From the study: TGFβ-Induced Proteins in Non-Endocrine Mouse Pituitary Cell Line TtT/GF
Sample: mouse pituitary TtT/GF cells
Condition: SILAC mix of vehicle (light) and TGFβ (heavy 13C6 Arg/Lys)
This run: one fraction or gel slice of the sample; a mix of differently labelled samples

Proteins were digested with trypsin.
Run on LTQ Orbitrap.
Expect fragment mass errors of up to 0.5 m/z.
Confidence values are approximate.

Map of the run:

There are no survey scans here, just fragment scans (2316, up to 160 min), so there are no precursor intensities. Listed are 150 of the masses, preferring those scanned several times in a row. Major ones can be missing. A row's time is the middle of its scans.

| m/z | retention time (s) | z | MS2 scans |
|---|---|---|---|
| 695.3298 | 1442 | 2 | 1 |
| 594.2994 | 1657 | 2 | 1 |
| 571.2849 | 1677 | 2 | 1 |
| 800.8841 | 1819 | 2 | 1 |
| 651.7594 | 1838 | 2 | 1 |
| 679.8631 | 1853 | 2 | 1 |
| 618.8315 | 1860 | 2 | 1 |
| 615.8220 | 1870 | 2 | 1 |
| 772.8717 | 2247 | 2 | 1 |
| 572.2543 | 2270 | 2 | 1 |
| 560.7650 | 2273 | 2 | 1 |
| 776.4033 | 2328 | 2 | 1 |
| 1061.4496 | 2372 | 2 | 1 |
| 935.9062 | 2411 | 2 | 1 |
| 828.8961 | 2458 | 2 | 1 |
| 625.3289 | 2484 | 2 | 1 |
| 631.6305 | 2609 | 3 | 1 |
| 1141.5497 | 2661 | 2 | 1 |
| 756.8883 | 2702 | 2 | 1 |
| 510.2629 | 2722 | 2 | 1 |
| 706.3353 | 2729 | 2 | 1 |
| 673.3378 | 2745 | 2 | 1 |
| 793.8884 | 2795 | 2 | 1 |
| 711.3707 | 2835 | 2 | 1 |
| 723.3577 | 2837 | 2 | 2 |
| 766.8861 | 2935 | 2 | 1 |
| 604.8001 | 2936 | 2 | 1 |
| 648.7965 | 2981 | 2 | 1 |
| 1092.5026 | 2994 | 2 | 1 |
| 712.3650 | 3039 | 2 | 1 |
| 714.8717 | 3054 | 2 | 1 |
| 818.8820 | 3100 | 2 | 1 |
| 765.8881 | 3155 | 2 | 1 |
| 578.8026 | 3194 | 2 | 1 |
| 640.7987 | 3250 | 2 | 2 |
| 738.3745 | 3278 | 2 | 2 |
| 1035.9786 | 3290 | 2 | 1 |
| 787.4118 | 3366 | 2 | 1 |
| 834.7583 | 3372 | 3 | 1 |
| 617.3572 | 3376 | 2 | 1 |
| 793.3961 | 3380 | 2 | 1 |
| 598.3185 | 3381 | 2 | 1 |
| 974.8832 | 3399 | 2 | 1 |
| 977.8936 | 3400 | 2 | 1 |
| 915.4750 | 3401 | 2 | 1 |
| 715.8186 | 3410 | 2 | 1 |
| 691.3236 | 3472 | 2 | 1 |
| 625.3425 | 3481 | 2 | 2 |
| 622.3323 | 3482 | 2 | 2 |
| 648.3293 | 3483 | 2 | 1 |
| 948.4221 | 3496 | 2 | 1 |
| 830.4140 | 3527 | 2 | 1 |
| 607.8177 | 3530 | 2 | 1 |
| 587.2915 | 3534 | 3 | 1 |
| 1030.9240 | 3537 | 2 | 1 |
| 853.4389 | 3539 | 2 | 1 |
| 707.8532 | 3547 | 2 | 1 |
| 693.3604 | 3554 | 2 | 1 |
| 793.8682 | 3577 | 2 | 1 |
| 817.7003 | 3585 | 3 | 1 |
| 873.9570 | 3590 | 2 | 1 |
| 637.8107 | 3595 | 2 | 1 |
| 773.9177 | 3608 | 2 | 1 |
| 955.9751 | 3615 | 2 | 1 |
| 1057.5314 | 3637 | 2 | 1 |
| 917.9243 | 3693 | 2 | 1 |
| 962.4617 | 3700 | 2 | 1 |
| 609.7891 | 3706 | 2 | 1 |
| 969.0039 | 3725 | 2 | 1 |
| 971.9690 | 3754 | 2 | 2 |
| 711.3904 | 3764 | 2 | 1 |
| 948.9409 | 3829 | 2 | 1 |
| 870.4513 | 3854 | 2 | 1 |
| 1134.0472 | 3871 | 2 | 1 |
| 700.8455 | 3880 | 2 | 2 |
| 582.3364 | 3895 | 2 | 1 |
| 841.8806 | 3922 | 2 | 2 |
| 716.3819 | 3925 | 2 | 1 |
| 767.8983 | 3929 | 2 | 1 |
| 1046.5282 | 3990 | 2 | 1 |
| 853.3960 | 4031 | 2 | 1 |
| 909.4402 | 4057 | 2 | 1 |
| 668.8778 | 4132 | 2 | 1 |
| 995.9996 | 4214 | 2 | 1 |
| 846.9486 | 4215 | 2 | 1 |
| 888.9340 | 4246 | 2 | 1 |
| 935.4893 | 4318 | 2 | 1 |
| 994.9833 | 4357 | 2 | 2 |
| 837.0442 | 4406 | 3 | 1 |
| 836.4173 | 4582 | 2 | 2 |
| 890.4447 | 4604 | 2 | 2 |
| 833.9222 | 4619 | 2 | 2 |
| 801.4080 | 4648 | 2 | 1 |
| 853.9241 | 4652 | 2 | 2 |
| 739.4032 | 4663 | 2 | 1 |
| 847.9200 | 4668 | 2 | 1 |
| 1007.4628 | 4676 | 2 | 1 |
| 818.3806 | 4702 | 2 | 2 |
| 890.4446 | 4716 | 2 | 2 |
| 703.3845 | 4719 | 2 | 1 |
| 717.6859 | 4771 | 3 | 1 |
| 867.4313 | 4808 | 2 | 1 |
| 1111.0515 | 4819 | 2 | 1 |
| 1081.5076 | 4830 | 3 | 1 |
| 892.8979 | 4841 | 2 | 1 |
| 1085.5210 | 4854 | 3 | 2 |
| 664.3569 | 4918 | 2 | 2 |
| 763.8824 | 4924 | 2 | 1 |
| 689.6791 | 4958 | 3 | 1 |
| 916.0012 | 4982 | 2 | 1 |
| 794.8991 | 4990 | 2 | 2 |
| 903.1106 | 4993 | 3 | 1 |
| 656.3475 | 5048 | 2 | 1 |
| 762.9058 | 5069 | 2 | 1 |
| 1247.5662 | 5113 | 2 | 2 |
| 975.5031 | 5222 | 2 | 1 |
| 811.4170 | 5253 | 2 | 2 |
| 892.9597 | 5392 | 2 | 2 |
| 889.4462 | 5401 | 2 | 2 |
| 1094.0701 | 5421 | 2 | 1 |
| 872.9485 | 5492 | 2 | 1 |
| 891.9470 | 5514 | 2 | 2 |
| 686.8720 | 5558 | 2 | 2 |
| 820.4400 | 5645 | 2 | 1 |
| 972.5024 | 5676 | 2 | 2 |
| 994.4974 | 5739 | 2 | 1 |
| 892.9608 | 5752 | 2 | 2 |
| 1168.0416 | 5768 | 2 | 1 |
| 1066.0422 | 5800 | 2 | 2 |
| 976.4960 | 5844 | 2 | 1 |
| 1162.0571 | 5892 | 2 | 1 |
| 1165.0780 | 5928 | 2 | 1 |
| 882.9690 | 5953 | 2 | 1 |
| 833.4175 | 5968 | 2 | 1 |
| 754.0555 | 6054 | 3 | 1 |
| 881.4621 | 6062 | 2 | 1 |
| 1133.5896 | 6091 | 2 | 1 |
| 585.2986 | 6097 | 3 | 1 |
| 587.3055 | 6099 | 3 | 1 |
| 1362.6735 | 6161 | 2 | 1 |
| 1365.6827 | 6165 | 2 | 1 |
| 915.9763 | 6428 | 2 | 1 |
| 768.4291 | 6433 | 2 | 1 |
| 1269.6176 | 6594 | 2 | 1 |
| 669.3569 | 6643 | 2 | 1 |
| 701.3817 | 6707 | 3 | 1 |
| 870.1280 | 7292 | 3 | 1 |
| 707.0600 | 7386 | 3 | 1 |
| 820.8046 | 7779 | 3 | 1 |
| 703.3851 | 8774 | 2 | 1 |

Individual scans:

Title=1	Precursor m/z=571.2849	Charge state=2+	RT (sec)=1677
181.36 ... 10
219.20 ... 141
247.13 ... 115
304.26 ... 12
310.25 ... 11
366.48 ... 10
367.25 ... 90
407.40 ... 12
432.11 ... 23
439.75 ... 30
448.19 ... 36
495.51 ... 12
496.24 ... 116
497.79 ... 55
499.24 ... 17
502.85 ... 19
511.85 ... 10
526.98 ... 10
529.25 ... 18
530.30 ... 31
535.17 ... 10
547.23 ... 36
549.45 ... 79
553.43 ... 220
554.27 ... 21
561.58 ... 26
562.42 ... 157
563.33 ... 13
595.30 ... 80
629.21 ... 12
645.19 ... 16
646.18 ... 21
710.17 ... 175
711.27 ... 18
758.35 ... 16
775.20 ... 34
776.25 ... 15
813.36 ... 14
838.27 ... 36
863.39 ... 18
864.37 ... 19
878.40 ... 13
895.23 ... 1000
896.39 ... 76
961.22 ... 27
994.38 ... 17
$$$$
Fragment ions: 367.25 -> y3, 496.24 -> y4, 595.30 -> y5, 710.17 -> y6, 838.27 -> y7, 895.23 -> y8, 448.19 -> y8(2+), 497.79 -> y9(2+), 247.13 -> b2, 432.11 -> b4, 547.23 -> b5, 646.18 -> b6, 775.20 -> b7, 961.22 -> b9, 530.30 -> b5-17, 219.20 -> a2, 562.42 -> prec-18(2+), 711.27 -> y6 isotope, 776.25 -> b7 isotope, 896.39 -> y8 isotope
Sequences that fit:
* FVGQDVEGER[+6.0201] [firm, 99%]
Source protein: CTP synthase 1 (Ctps1, P70698)

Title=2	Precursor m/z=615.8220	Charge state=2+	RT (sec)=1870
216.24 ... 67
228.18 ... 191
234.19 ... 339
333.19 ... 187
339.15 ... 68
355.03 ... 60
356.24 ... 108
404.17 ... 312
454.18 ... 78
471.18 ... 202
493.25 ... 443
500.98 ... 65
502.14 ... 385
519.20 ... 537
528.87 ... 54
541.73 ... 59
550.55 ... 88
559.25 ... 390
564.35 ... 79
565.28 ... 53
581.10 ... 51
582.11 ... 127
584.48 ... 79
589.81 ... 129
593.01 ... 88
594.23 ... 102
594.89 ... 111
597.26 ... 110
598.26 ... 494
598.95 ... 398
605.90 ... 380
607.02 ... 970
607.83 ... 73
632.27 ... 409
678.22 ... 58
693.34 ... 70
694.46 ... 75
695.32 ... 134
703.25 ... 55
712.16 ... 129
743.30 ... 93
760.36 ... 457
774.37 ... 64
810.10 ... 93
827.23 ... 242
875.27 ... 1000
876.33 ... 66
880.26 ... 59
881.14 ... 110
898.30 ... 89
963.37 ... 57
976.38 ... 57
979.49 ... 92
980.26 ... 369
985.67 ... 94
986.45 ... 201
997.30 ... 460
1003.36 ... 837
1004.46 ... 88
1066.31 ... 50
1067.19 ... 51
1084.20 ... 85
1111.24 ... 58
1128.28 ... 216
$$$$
Fragment ions: 234.19 -> y2, 333.19 -> y3, 404.17 -> y4, 519.20 -> y5, 632.27 -> y6, 760.36 -> y7, 875.27 -> y8, 1003.36 -> y9, 502.14 -> y9(2+), 559.25 -> y10(2+), 228.18 -> b2, 356.24 -> b3, 471.18 -> b4, 598.95 -> b5, 712.16 -> b6, 827.23 -> b7, 898.30 -> b8, 997.30 -> b9, 1084.20 -> b10, 743.30 -> y7-17, 986.45 -> y9-17, 339.15 -> b3-17, 454.18 -> b4-17, 581.10 -> b5-18, 582.11 -> b5-17, 694.46 -> b6-18, 695.32 -> b6-17, 880.26 -> b8-18, 979.49 -> b9-18, 1066.31 -> b10-18, 607.02 -> prec-18(2+), 876.33 -> y8 isotope, 1004.46 -> y9 isotope
Sequences that fit:
* LNQDQLDAVSK [firm, 99%]
Source protein: Caprin-1 (Caprin1, Q60865)

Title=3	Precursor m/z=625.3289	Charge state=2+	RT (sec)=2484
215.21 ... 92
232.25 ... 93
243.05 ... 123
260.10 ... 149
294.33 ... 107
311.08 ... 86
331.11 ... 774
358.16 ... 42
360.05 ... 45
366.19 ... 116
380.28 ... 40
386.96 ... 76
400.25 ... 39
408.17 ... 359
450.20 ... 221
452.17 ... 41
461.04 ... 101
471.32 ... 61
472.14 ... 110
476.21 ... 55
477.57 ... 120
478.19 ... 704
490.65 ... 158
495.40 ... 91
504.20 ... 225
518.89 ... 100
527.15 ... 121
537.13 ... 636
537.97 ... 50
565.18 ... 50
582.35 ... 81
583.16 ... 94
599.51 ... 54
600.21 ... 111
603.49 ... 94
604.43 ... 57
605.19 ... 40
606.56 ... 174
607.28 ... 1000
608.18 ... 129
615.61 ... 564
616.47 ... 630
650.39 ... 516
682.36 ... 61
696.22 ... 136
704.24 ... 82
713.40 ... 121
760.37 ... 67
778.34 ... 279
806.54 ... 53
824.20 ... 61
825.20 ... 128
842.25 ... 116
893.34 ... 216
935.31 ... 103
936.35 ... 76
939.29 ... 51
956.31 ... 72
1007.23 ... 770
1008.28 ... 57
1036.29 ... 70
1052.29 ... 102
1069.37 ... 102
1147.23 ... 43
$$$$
Fragment ions: 408.17 -> y3, 537.13 -> y4, 650.39 -> y5, 778.34 -> y6, 893.34 -> y7, 1007.23 -> y8, 504.20 -> y8(2+), 243.05 -> b2, 472.14 -> b4, 600.21 -> b5, 842.25 -> b7, 956.31 -> b8, 1069.37 -> b9, 760.37 -> y6-18, 583.16 -> b5-17, 696.22 -> b6-17, 824.20 -> b7-18, 825.20 -> b7-17, 939.29 -> b8-17, 1052.29 -> b9-17, 616.47 -> prec-18(2+), 537.97 -> y4 isotope, 1008.28 -> y8 isotope
Sequences that fit:
* LENDQIENLR[+6.0201] [firm, 99%]
Source protein: Methionine--tRNA ligase, cytoplasmic (Mars1, Q68FL6)

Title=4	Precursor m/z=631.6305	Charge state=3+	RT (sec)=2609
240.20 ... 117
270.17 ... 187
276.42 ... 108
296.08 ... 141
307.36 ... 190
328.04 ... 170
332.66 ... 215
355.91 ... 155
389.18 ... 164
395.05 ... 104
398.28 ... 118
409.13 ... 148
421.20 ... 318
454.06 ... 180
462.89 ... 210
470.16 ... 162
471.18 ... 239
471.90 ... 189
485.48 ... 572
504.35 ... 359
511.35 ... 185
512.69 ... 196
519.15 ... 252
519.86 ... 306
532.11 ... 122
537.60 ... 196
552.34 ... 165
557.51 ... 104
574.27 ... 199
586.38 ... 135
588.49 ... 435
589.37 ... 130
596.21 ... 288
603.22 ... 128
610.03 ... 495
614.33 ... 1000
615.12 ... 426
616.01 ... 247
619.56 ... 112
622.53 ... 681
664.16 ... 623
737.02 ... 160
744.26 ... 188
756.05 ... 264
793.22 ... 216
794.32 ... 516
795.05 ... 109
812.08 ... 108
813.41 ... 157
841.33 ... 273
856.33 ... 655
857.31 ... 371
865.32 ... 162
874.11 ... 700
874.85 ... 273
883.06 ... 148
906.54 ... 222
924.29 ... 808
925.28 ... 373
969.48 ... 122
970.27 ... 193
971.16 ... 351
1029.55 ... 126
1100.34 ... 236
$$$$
Fragment ions: 421.20 -> y3, 664.16 -> y5, 332.66 -> y5(2+), 793.22 -> y6, 924.29 -> y7, 462.89 -> y7(2+), 519.15 -> y8(2+), 883.06 -> y14(2+), 856.33 -> b7, 969.48 -> b8, 485.48 -> b8(2+), 1100.34 -> b9, 737.02 -> b12(2+), 794.32 -> b13(2+), 874.11 -> b14(2+), 532.11 -> y4-17, 857.31 -> b7 isotope, 925.28 -> y7 isotope
Sequences that fit:
* KLEEDQIIMEDQNC[+57.0215]K [firm, 99%]
Source protein: Myosin-9 (Myh9, Q8VDD5)

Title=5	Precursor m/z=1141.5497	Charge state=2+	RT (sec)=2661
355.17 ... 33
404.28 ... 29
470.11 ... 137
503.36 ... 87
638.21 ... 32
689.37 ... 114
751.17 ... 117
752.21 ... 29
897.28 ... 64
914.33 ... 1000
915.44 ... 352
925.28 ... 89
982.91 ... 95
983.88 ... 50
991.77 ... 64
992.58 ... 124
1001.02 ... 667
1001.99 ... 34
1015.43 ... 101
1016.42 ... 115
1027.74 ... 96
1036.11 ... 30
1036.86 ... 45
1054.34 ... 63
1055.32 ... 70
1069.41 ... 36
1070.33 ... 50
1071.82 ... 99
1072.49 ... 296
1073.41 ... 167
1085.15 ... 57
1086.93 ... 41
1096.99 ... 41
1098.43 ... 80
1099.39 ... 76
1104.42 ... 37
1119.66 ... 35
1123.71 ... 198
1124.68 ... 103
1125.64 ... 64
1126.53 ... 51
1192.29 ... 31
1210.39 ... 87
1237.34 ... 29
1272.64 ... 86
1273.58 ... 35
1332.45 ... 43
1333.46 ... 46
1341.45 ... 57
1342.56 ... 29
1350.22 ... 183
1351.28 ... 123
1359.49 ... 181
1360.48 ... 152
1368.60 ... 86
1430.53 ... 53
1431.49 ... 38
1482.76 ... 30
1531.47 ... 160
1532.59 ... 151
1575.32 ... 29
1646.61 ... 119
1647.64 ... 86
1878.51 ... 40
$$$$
Fragment ions: 404.28 -> y3, 503.36 -> y4, 689.37 -> y6, 914.33 -> y8, 1015.43 -> y9, 1072.49 -> y10, 1272.64 -> y12, 1359.49 -> y13, 1430.53 -> y14, 1531.47 -> y15, 1646.61 -> y16, 1001.02 -> y19(2+), 1085.15 -> y21(2+), 751.17 -> b7, 1210.39 -> b12, 1368.60 -> b14, 897.28 -> y8-17, 1054.34 -> y10-18, 1055.32 -> y10-17, 1341.45 -> y13-18, 1192.29 -> b12-18, 752.21 -> b7 isotope, 915.44 -> y8 isotope, 1073.41 -> y10 isotope, 1273.58 -> y12 isotope, 1360.48 -> y13 isotope, 1431.49 -> y14 isotope, 1532.59 -> y15 isotope, 1647.64 -> y16 isotope
Sequences that fit:
* LPAPQEDTASEAGTPQGEVQTR [firm, 99%]
Source protein: RNA-binding protein Raly (Raly, Q64012)

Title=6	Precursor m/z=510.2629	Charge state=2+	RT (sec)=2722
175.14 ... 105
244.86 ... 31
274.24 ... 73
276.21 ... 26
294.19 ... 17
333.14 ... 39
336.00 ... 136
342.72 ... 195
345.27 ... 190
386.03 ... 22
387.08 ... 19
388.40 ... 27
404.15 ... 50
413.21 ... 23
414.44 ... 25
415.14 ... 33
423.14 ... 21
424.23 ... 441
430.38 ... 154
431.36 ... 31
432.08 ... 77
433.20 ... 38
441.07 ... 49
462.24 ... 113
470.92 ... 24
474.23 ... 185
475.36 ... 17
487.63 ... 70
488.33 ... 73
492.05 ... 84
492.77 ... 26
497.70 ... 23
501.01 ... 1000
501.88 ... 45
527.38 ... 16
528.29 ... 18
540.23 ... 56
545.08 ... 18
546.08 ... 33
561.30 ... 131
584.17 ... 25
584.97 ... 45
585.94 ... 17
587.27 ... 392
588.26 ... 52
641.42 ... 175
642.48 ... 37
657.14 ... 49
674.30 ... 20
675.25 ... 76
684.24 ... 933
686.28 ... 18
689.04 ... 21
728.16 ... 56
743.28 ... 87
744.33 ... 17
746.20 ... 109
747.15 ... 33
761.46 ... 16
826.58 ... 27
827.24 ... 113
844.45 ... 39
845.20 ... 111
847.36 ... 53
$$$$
Fragment ions: 175.14 -> y1, 274.24 -> y2, 345.27 -> y3, 474.23 -> y4, 587.27 -> y5, 684.24 -> y6, 342.72 -> y6(2+), 847.36 -> y7, 424.23 -> y7(2+), 336.00 -> b3, 546.08 -> b5, 675.25 -> b6, 746.20 -> b7, 845.20 -> b8, 657.14 -> b6-18, 827.24 -> b8-18, 501.01 -> prec-18(2+), 475.36 -> y4 isotope, 588.26 -> y5 isotope, 747.15 -> b7 isotope
Sequences that fit:
* GDYPLEAVR [firm, 99%]
Source protein: Pyruvate kinase PKM (Pkm, P52480)

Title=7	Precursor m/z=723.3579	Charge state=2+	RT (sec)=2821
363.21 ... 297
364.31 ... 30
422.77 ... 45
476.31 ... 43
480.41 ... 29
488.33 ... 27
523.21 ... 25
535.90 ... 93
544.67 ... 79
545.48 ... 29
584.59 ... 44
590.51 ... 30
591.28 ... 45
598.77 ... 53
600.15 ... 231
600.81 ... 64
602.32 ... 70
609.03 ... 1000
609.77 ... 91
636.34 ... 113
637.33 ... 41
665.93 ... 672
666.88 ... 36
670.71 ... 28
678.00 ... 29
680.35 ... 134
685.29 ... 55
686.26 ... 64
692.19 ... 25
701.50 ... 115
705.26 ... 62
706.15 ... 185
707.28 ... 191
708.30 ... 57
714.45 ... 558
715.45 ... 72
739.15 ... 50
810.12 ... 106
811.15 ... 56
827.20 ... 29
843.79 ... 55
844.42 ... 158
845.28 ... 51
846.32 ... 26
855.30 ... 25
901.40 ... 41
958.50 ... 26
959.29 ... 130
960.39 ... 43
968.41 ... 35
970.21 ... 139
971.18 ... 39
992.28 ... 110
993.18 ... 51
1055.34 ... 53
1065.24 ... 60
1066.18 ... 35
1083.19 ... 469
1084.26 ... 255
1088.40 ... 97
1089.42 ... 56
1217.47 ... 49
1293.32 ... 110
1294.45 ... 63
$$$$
Fragment ions: 363.21 -> y3, 476.31 -> y4, 636.34 -> y5, 707.28 -> y6, 844.42 -> y7, 422.77 -> y7(2+), 959.29 -> y8, 1088.40 -> y9, 544.67 -> y9(2+), 1217.47 -> y10, 609.03 -> y10(2+), 665.93 -> y11(2+), 739.15 -> b6, 810.12 -> b7, 970.21 -> b8, 1083.19 -> b9, 1293.32 -> b11, 535.90 -> y9-18(2+), 600.15 -> y10-18(2+), 1065.24 -> b9-18, 1055.34 -> a9, 714.45 -> prec-18(2+), 364.31 -> y3 isotope, 637.33 -> y5 isotope, 708.30 -> y6 isotope, 811.15 -> b7 isotope, 845.28 -> y7 isotope, 960.39 -> y8 isotope, 971.18 -> b8 isotope, 1066.18 -> b9-18 isotope, 1084.26 -> b9 isotope, 1089.42 -> y9 isotope, 1294.45 -> b11 isotope
Sequences that fit:
* DLEEDHAC[+57.0215]IPIK[+6.0201] [firm, 99%]
Source protein: Elongation factor 2 (Eef2, P58252)

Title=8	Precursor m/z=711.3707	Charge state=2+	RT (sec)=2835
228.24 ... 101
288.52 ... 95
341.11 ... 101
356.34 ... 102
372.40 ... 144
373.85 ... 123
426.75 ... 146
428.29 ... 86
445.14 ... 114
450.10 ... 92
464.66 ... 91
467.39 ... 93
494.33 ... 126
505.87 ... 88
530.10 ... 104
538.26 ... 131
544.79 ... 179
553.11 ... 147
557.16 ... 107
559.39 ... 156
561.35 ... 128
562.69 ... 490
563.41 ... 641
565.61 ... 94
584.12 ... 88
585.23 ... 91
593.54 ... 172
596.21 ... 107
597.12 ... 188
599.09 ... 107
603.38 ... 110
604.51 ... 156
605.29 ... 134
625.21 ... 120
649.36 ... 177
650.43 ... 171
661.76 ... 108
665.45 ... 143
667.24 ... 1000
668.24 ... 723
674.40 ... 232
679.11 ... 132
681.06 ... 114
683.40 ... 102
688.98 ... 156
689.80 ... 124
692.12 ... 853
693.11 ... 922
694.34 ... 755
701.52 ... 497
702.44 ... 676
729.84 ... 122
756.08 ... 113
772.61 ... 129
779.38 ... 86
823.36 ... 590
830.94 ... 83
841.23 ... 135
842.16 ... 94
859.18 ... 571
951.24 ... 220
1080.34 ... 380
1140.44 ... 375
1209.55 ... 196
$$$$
Fragment ions: 563.41 -> y5, 692.12 -> y6, 823.36 -> y7, 951.24 -> y8, 1080.34 -> y9, 1209.55 -> y10, 661.76 -> y11(2+), 599.09 -> b5, 859.18 -> b7, 1140.44 -> b10, 841.23 -> b7-18, 702.44 -> prec-18(2+), 842.16 -> b7-18 isotope
Sequences that fit:
* VIEEQMEPALEK[+6.0201] [firm, 99%]
Source protein: Leucine-rich PPR motif-containing protein, mitochondrial (Lrpprc, Q6PB66)

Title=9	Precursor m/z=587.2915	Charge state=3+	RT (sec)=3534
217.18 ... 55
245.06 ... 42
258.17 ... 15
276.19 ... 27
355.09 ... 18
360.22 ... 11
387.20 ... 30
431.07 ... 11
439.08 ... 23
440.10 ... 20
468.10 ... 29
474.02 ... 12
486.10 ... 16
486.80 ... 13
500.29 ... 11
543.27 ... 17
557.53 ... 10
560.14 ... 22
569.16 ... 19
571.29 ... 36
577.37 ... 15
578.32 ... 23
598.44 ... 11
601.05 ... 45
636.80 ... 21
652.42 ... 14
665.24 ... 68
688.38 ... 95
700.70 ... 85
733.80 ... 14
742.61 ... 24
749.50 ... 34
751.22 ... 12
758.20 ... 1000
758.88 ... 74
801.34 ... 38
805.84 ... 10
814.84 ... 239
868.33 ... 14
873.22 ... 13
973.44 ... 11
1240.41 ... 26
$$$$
Fragment ions: 276.19 -> y2, 601.05 -> y11(2+), 665.24 -> y12(2+), 700.70 -> y13(2+), 758.20 -> y14(2+), 814.84 -> y15(2+), 245.06 -> b2, 560.14 -> b5, 636.80 -> b12(2+), 742.61 -> b14(2+), 749.50 -> y14-18(2+), 217.18 -> a2
Sequences that fit:
* MLDAEDIVGTARPDEK [firm, 99%]
Source protein: Alpha-actinin-1 (Actn1, Q7TPR4)

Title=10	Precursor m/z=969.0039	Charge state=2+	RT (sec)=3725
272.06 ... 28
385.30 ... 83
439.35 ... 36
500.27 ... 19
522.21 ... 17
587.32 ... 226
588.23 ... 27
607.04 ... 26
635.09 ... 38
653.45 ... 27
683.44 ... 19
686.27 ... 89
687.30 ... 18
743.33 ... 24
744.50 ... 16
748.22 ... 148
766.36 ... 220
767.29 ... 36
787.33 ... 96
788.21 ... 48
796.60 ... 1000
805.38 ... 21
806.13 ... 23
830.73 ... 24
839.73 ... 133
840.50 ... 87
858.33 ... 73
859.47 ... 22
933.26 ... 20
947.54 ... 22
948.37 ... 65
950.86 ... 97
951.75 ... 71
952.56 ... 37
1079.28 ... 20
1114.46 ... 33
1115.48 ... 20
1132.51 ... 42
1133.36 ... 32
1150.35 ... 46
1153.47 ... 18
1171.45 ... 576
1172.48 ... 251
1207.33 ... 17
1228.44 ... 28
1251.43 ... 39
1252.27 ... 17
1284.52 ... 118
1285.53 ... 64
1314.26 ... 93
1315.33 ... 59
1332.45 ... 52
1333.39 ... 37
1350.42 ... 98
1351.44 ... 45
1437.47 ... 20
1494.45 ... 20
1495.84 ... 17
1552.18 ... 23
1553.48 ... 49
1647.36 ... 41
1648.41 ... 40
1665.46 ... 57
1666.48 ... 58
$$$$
Fragment ions: 272.06 -> y2, 385.30 -> y3, 500.27 -> y4, 587.32 -> y5, 686.27 -> y6, 787.33 -> y7, 858.33 -> y8, 1114.46 -> y10, 1171.45 -> y11, 1284.52 -> y12, 796.60 -> y15(2+), 839.73 -> y16(2+), 653.45 -> b6, 766.36 -> b7, 1150.35 -> b11, 1251.43 -> b12, 1350.42 -> b13, 1437.47 -> b14, 1153.47 -> y11-18, 522.21 -> b5-18, 635.09 -> b6-18, 748.22 -> b7-18, 805.38 -> b8-18, 1132.51 -> b11-18, 1332.45 -> b13-18, 588.23 -> y5 isotope, 687.30 -> y6 isotope, 767.29 -> b7 isotope, 788.21 -> y7 isotope, 859.47 -> y8 isotope, 1115.48 -> y10 isotope, 1172.48 -> y11 isotope, 1252.27 -> b12 isotope, 1285.53 -> y12 isotope, 1333.39 -> b13-18 isotope, 1351.44 -> b13 isotope
Sequences that fit:
* EESPPLIGQQATVSDIPR [firm, 99%]
Source protein: Fibronectin (Fn1, P11276)

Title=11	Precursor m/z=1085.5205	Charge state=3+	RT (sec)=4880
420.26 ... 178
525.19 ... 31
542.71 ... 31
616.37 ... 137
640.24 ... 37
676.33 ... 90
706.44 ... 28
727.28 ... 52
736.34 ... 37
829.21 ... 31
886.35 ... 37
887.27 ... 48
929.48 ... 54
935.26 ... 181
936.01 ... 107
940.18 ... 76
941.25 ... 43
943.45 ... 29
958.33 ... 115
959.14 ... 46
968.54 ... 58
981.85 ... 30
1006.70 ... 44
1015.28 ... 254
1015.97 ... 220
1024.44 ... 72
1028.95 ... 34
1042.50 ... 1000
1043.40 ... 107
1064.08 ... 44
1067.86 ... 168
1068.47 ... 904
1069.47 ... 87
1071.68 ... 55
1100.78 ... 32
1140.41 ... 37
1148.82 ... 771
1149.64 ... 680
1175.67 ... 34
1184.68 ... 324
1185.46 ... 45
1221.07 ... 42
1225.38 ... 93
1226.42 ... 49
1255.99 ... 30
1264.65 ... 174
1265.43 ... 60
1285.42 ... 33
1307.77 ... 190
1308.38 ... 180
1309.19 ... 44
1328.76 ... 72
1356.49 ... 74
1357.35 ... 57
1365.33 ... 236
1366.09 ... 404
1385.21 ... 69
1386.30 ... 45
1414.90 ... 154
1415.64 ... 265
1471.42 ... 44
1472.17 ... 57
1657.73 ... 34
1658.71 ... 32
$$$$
Fragment ions: 676.33 -> y6, 968.54 -> y9, 736.34 -> y13(2+), 1657.73 -> y14, 935.26 -> y16(2+), 1015.28 -> y17(2+), 1148.82 -> y20(2+), 1184.68 -> y21(2+), 1264.65 -> y22(2+), 1307.77 -> y23(2+), 1366.09 -> y24(2+), 1415.64 -> y25(2+), 525.19 -> b6, 640.24 -> b7, 727.28 -> b8, 887.27 -> b9, 958.33 -> b10, 1225.38 -> b13, 959.14 -> b10 isotope, 1226.42 -> b13 isotope, 1658.71 -> y14 isotope
Sequences that fit:
* ALGALVDSC[+57.0215]APGLC[+57.0215]PDWDSWDASK[+6.0201]PVNNAR[+6.0201] [firm, 99%]
Source protein: Filamin-A (Flna, Q8BTM8)

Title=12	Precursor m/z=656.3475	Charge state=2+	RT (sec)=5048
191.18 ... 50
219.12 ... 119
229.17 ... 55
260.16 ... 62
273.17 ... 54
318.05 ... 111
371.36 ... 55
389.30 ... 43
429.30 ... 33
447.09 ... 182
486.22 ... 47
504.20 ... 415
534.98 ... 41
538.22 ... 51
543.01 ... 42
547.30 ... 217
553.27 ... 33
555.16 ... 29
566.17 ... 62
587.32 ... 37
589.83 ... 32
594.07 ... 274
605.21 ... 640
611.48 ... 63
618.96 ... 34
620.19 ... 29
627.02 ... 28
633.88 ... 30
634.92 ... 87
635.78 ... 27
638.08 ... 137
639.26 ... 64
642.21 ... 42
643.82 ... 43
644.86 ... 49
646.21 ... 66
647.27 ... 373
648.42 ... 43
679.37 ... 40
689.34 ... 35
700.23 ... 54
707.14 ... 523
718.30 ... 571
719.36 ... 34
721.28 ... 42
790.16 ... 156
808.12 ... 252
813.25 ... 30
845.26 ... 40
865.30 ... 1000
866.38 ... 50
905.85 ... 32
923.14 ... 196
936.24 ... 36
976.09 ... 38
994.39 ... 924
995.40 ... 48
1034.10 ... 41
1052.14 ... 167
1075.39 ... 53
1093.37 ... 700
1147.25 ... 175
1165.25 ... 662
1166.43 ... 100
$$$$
Fragment ions: 260.16 -> y2, 504.20 -> y4, 605.21 -> y5, 718.30 -> y6, 865.30 -> y7, 994.39 -> y8, 1093.37 -> y9, 547.30 -> y9(2+), 219.12 -> b2, 318.05 -> b3, 447.09 -> b4, 594.07 -> b5, 707.14 -> b6, 808.12 -> b7, 923.14 -> b8, 1052.14 -> b9, 1165.25 -> b10, 486.22 -> y4-18, 700.23 -> y6-18, 1075.39 -> y9-18, 689.34 -> b6-18, 790.16 -> b7-18, 1147.25 -> b10-18, 566.17 -> a5, 647.27 -> prec-18(2+), 719.36 -> y6 isotope, 866.38 -> y7 isotope, 995.40 -> y8 isotope, 1166.43 -> b10 isotope
Sequences that fit:
* AFVEFLTDEIK [firm, 99%]
Source protein: Complement component 1 Q subcomponent-binding protein, mitochondrial (C1qbp, O35658)

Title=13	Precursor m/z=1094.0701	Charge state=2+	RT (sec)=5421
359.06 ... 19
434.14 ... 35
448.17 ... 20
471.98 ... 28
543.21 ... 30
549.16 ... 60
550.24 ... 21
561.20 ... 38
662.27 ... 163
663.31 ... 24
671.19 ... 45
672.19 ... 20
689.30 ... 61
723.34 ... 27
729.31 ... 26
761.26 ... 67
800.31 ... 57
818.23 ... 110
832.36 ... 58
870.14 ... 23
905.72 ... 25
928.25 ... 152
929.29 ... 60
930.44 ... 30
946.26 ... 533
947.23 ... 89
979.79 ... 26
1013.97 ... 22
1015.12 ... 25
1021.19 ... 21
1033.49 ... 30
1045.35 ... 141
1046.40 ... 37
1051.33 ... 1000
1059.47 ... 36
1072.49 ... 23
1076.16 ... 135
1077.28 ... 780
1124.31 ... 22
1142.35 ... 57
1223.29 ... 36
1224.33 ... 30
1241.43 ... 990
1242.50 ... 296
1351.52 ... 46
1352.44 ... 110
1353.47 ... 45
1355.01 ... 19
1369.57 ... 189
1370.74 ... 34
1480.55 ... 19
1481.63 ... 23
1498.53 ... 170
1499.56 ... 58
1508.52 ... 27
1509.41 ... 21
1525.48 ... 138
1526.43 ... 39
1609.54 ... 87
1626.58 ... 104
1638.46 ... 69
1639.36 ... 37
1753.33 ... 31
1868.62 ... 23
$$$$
Fragment ions: 434.14 -> y4, 549.16 -> y5, 662.27 -> y6, 761.26 -> y7, 832.36 -> y8, 1045.35 -> y10, 1369.57 -> y13, 1498.53 -> y14, 1626.58 -> y15, 905.72 -> y17(2+), 448.17 -> b5, 561.20 -> b6, 689.30 -> b7, 818.23 -> b8, 1142.35 -> b11, 1525.48 -> b15, 1868.62 -> b18, 1351.52 -> y13-18, 1352.44 -> y13-17, 1480.55 -> y14-18, 1481.63 -> y14-17, 1609.54 -> y15-17, 359.06 -> b4-18, 543.21 -> b6-18, 671.19 -> b7-18, 800.31 -> b8-18, 1124.31 -> b11-18, 1508.52 -> b15-17, 928.25 -> b9-18 or y9-18, 946.26 -> y9 or b9, 1241.43 -> y12 or b12, 550.24 -> y5 isotope, 663.31 -> y6 isotope, 1046.40 -> y10 isotope, 1353.47 -> y13-17 isotope, 1370.74 -> y13 isotope, 1499.56 -> y14 isotope, 1509.41 -> b15-17 isotope, 1526.43 -> b15 isotope
Sequences that fit:
* ASAFALQEQPVVNAVIDDATK [firm, 99%]
Source protein: Dihydrolipoyllysine-residue succinyltransferase component of 2-oxoglutarate dehydrogenase complex, mitochondrial (Dlst, Q9D2G2)

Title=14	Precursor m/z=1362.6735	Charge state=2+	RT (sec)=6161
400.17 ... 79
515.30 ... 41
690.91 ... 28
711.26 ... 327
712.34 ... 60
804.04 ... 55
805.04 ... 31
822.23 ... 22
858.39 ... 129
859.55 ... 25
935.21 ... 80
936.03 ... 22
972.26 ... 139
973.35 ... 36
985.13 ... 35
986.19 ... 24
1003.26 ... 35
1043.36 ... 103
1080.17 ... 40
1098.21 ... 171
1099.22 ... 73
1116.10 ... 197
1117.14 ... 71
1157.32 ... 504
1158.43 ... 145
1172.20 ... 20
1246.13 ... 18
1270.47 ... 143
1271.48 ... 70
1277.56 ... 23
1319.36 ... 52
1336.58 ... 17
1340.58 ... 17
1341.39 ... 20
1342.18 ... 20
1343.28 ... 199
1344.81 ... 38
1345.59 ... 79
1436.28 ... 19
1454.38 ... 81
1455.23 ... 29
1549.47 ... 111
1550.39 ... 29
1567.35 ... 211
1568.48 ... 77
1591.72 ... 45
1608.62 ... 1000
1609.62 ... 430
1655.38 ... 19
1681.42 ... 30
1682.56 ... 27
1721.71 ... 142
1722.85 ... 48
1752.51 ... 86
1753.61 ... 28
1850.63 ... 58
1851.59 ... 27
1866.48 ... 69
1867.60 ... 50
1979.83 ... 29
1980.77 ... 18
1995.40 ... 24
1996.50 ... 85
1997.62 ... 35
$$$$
Fragment ions: 400.17 -> y3, 711.26 -> y6, 858.39 -> y7, 972.26 -> y8, 1043.36 -> y9, 1157.32 -> y10, 1270.47 -> y11, 1608.62 -> y14, 1721.71 -> y15, 1850.63 -> y16, 1979.83 -> y17, 1003.26 -> b8, 1116.10 -> b9, 1341.39 -> b11, 1454.38 -> b12, 1567.35 -> b13, 1681.42 -> b14, 1752.51 -> b15, 1591.72 -> y14-17, 985.13 -> b8-18, 1098.21 -> b9-18, 1549.47 -> b13-18, 712.34 -> y6 isotope, 859.55 -> y7 isotope, 973.35 -> y8 isotope, 986.19 -> b8-18 isotope, 1099.22 -> b9-18 isotope, 1117.14 -> b9 isotope, 1158.43 -> y10 isotope, 1271.48 -> y11 isotope, 1455.23 -> b12 isotope, 1550.39 -> b13-18 isotope, 1568.48 -> b13 isotope, 1609.62 -> y14 isotope, 1682.56 -> b14 isotope, 1722.85 -> y15 isotope, 1753.61 -> b15 isotope, 1851.59 -> y16 isotope, 1980.77 -> y17 isotope
Sequences that fit:
* MYSYVTEELPQLINANFPVDPQR [firm, 99%]
Source protein: S-formylglutathione hydrolase (Esd, Q9R0P3)

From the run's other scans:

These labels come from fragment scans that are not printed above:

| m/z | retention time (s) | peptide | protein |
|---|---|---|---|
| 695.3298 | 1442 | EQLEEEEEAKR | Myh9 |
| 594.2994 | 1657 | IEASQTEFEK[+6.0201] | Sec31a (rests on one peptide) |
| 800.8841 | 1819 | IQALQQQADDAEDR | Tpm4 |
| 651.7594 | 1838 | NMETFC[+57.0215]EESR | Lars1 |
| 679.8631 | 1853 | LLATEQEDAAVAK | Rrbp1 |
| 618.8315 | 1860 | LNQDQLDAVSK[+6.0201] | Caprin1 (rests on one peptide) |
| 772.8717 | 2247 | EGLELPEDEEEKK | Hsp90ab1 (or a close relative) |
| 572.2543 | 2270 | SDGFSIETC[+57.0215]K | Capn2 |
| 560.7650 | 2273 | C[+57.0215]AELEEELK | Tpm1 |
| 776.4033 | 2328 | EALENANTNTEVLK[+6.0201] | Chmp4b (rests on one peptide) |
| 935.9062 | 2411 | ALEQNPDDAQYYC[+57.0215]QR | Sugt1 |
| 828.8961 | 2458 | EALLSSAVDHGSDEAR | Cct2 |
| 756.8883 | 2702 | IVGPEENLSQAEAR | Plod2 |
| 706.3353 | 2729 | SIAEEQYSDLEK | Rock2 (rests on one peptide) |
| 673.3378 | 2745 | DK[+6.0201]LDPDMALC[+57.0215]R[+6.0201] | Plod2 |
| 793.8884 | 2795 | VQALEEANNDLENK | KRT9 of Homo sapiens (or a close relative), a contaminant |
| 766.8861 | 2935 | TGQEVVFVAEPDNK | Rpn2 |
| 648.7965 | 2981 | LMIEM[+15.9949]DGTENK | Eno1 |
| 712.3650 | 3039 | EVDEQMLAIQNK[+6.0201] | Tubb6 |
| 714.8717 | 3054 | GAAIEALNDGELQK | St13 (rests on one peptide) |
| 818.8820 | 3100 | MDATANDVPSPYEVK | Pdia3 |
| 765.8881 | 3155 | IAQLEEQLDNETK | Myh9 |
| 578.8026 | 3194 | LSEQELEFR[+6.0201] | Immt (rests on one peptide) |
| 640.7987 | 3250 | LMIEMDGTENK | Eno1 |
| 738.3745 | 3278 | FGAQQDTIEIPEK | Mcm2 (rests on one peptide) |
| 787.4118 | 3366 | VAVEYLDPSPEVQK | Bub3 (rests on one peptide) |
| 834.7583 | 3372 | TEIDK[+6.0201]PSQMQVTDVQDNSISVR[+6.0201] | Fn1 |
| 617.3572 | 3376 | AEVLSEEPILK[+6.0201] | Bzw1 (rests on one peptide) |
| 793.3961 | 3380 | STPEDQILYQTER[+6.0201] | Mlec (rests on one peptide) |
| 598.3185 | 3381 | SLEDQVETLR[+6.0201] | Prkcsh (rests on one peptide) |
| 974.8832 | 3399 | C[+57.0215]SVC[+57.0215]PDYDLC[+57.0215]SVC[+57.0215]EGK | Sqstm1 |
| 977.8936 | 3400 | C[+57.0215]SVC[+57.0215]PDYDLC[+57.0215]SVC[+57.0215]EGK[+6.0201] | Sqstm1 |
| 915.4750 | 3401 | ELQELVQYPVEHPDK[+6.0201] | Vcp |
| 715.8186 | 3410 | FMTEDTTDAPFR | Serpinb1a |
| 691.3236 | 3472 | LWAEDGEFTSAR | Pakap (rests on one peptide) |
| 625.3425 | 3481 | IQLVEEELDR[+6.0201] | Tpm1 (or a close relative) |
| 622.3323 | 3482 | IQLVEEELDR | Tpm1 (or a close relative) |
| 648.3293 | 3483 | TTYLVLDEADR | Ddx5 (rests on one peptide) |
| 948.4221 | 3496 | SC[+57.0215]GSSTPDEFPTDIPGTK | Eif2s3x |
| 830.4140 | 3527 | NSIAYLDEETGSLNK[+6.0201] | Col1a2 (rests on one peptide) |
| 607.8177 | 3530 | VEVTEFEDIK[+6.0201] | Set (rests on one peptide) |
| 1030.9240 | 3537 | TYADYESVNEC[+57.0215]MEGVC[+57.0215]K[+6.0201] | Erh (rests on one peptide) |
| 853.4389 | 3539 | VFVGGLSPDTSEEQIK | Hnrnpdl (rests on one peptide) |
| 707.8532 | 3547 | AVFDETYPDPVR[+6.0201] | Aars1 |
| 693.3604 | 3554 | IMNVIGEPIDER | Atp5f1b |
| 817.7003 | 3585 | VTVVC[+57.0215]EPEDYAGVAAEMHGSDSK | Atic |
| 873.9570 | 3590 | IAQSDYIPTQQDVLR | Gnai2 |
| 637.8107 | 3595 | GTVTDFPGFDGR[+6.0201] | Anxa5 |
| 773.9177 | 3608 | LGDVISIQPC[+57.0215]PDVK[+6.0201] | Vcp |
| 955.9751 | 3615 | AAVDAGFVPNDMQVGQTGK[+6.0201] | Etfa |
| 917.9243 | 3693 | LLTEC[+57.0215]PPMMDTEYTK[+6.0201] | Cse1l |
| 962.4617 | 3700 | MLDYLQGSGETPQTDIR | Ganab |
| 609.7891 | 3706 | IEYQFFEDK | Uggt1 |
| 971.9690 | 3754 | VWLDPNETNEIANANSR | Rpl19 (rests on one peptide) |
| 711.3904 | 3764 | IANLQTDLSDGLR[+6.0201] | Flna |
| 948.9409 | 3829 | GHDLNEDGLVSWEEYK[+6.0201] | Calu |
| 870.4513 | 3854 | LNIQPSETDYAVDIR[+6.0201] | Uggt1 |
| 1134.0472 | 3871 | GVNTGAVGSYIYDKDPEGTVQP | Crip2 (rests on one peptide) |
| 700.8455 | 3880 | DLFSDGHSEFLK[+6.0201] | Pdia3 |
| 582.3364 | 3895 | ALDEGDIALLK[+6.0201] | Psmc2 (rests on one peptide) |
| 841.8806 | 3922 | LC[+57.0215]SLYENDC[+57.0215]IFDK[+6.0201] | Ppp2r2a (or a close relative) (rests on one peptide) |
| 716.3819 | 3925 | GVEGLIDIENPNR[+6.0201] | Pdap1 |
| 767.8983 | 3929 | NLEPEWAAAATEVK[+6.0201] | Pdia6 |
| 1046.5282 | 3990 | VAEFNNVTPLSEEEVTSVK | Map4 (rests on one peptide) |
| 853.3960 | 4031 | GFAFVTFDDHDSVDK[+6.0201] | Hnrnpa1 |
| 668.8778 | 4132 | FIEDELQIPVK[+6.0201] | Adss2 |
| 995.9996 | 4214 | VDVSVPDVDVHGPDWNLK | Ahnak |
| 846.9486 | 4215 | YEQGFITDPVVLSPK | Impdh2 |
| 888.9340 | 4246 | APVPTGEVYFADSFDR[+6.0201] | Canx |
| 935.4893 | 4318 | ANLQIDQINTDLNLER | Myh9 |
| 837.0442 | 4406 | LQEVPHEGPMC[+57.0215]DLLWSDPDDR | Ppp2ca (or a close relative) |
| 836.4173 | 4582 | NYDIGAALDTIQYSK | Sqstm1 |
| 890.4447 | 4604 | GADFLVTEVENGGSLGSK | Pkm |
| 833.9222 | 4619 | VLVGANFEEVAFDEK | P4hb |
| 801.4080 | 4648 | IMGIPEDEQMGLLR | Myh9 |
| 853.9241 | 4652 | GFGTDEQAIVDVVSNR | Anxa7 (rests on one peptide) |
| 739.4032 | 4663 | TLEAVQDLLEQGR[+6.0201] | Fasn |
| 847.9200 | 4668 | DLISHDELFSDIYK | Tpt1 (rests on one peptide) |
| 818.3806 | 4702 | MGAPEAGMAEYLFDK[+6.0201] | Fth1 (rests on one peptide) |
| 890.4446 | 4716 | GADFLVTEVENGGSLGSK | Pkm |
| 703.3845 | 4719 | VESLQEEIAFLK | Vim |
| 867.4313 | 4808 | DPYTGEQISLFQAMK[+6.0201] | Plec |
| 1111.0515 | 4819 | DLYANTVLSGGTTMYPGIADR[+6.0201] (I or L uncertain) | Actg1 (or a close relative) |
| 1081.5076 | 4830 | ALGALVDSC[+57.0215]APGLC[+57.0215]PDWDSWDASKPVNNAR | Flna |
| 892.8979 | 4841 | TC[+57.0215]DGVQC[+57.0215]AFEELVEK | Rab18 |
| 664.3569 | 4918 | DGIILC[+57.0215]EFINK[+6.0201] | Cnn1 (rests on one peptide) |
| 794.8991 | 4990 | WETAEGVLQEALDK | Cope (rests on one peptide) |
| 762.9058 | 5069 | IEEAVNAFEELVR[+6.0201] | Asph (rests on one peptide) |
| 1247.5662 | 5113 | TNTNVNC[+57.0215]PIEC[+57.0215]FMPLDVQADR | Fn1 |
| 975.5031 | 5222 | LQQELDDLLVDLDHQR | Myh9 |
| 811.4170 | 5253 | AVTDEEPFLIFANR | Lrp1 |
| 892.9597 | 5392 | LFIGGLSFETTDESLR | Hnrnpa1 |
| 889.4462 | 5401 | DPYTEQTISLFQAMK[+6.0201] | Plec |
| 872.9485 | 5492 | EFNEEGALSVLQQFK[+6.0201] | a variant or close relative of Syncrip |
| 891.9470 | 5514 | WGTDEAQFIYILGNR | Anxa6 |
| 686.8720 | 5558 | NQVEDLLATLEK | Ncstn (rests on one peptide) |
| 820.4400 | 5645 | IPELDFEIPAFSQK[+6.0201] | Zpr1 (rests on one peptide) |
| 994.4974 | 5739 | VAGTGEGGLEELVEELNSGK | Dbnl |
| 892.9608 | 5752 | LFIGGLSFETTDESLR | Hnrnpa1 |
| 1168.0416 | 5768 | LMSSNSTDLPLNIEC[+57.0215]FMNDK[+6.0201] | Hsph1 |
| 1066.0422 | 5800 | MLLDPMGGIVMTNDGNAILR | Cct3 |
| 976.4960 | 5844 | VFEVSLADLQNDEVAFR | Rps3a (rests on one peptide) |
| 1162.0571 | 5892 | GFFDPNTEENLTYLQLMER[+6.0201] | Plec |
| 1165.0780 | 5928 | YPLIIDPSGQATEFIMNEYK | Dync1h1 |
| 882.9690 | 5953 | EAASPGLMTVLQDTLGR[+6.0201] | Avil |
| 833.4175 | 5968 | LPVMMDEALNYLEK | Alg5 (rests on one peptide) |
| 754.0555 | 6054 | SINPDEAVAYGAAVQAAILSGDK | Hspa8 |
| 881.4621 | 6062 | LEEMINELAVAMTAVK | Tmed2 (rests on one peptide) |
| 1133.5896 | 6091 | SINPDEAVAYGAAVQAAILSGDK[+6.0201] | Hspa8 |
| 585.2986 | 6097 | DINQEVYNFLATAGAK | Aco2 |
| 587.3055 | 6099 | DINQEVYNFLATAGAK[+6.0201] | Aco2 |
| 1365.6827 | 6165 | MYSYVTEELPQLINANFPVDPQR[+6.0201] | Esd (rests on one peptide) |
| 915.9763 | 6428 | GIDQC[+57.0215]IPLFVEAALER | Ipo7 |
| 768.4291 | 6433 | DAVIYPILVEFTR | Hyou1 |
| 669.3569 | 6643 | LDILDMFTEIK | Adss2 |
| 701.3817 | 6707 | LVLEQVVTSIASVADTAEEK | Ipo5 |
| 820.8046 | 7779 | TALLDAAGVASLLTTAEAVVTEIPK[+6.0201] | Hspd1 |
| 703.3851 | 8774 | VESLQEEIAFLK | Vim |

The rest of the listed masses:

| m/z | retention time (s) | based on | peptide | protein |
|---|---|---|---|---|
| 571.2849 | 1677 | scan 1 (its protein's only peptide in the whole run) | FVGQDVEGER[+6.0201] | Ctps1 (rests on one peptide) |
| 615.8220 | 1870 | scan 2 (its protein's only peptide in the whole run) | LNQDQLDAVSK | Caprin1 (rests on one peptide) |
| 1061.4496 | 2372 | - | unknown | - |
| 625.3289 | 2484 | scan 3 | LENDQIENLR[+6.0201] | Mars1 |
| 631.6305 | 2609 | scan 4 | KLEEDQIIMEDQNC[+57.0215]K | Myh9 |
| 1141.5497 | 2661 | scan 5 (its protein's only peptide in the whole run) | LPAPQEDTASEAGTPQGEVQTR | Raly (rests on one peptide) |
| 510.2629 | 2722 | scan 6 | GDYPLEAVR | Pkm |
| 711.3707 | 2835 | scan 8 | VIEEQMEPALEK[+6.0201] | Lrpprc |
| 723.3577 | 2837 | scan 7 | DLEEDHAC[+57.0215]IPIK[+6.0201] | Eef2 |
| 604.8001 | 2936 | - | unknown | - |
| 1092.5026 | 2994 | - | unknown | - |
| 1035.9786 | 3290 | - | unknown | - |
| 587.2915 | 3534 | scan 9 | MLDAEDIVGTARPDEK | Actn1 |
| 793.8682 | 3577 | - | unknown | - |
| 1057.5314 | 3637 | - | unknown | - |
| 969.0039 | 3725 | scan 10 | EESPPLIGQQATVSDIPR | Fn1 |
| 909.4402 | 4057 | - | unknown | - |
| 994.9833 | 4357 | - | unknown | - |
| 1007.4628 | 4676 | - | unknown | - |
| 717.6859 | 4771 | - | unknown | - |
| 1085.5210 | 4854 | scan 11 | ALGALVDSC[+57.0215]APGLC[+57.0215]PDWDSWDASK[+6.0201]PVNNAR[+6.0201] | Flna |
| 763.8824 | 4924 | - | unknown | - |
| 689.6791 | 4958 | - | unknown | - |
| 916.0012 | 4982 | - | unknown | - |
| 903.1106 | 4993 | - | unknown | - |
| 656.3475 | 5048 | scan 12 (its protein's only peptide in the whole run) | AFVEFLTDEIK | C1qbp (rests on one peptide) |
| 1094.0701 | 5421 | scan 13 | ASAFALQEQPVVNAVIDDATK | Dlst |
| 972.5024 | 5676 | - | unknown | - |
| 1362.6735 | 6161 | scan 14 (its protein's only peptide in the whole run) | MYSYVTEELPQLINANFPVDPQR | Esd (rests on one peptide) |
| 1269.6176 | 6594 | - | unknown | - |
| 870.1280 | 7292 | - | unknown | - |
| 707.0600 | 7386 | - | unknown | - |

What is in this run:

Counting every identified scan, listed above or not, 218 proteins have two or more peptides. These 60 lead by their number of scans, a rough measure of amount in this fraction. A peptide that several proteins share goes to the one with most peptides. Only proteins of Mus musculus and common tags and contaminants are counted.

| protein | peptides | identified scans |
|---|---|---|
| Actin, cytoplasmic 2 (Actg1, P63260) (or a close relative) | 4 | 139 |
| Pyruvate kinase PKM (Pkm, P52480) | 8 | 51 |
| AHNAK nucleoprotein (Ahnak, E9Q616) | 24 | 33 |
| Myosin-9 (Myh9, Q8VDD5) | 18 | 33 |
| Plectin (Plec, Q9QXS1) | 18 | 30 |
| Filamin-A (Flna, Q8BTM8) | 14 | 29 |
| Endoplasmin (Hsp90b1, P08113) | 3 | 27 |
| Fibronectin (Fn1, P11276) | 7 | 20 |
| Alpha-enolase (Eno1, P17182) | 3 | 20 |
| Alpha-actinin-1 (Actn1, Q7TPR4) | 10 | 19 |
| Heat shock protein HSP 90-beta (Hsp90ab1, P11499) | 8 | 17 |
| Vimentin (Vim, P20152) | 5 | 15 |
| Endoplasmic reticulum chaperone BiP (Hspa5, P20029) | 7 | 13 |
| 60 kDa heat shock protein, mitochondrial (Hspd1, P63038) | 5 | 13 |
| Tropomyosin alpha-1 chain (Tpm1, P58771) | 5 | 13 |
| Heat shock cognate 71 kDa protein (Hspa8, P63017) | 3 | 13 |
| Transitional endoplasmic reticulum ATPase (Vcp, Q01853) | 7 | 12 |
| Heterogeneous nuclear ribonucleoprotein A1 (Hnrnpa1, P49312) | 3 | 12 |
| Filamin-B (Flnb, Q80X90) | 8 | 11 |
| Ras GTPase-activating-like protein IQGAP1 (Iqgap1, Q9JKF1) | 8 | 11 |
| Talin-1 (Tln1, P26039) | 8 | 11 |
| Clathrin heavy chain 1 (Cltc, Q68FD5) | 7 | 11 |
| Heat shock 70 kDa protein 4 (Hspa4, Q61316) | 7 | 11 |
| Nestin (Nes, Q6P5H2) | 6 | 11 |
| Cytoskeleton-associated protein 4 (Ckap4, Q8BMK4) | 5 | 11 |
| Protein disulfide-isomerase (P4hb, P09103) | 3 | 11 |
| Leucine--tRNA ligase, cytoplasmic (Lars1, Q8BMJ2) | 6 | 10 |
| Importin-5 (Ipo5, Q8BKC5) | 5 | 10 |
| Protein disulfide-isomerase A3 (Pdia3, P27773) | 4 | 10 |
| Tubulin beta-5 chain (Tubb5, P99024) | 3 | 10 |
| Vinculin (Vcl, Q64727) | 7 | 9 |
| Spectrin alpha chain, non-erythrocytic 1 (Sptan1, P16546) | 7 | 9 |
| Prelamin-A/C (Lmna, P48678) | 6 | 9 |
| Fatty acid synthase (Fasn, P19096) | 6 | 9 |
| T-complex protein 1 subunit beta (Cct2, P80314) | 5 | 8 |
| Calnexin (Canx, P35564) | 4 | 8 |
| Alpha-actinin-4 (Actn4, P57780) | 4 | 8 |
| Phosphoglycerate kinase 1 (Pgk1, P09411) | 3 | 8 |
| Aconitate hydratase, mitochondrial (Aco2, Q99KI0) | 3 | 8 |
| Ribosome-binding protein 1 (Rrbp1, Q99PL5) | 5 | 7 |
| Elongation factor 2 (Eef2, P58252) | 4 | 7 |
| Sarcoplasmic/endoplasmic reticulum calcium ATPase 2 (Atp2a2, O55143) | 4 | 7 |
| Annexin A6 (Anxa6, P14824) | 4 | 7 |
| Moesin (Msn, P26041) | 3 | 7 |
| T-complex protein 1 subunit eta (Cct7, P80313) | 3 | 7 |
| Serpin H1 (Serpinh1, P19324) | 3 | 7 |
| T-complex protein 1 subunit alpha (Tcp1, P11983) | 3 | 7 |
| Nucleophosmin (Npm1, Q61937) | 2 | 7 |
| Spectrin beta chain, non-erythrocytic 1 (Sptbn1, Q62261) | 5 | 6 |
| Cytoplasmic dynein 1 heavy chain 1 (Dync1h1, Q9JHU4) | 4 | 6 |
| Hypoxia up-regulated protein 1 (Hyou1, Q9JKR6) | 4 | 6 |
| Caveolae-associated protein 1 (Cavin1, O54724) | 4 | 6 |
| Threonine--tRNA ligase 1, cytoplasmic (Tars1, Q9D0R2) | 4 | 6 |
| Utrophin (Utrn, E9Q6R7) | 4 | 6 |
| 26S proteasome non-ATPase regulatory subunit 1 (Psmd1, Q3TXS7) | 3 | 6 |
| Protein disulfide-isomerase A6 (Pdia6, Q922R8) | 3 | 6 |
| 14-3-3 protein theta (Ywhaq, P68254) | 3 | 6 |
| 14-3-3 protein zeta/delta (Ywhaz, P63101) | 3 | 6 |
| Annexin A2 (Anxa2, P07356) | 3 | 6 |
| Protein-glutamine gamma-glutamyltransferase 2 (Tgm2, P21981) | 3 | 6 |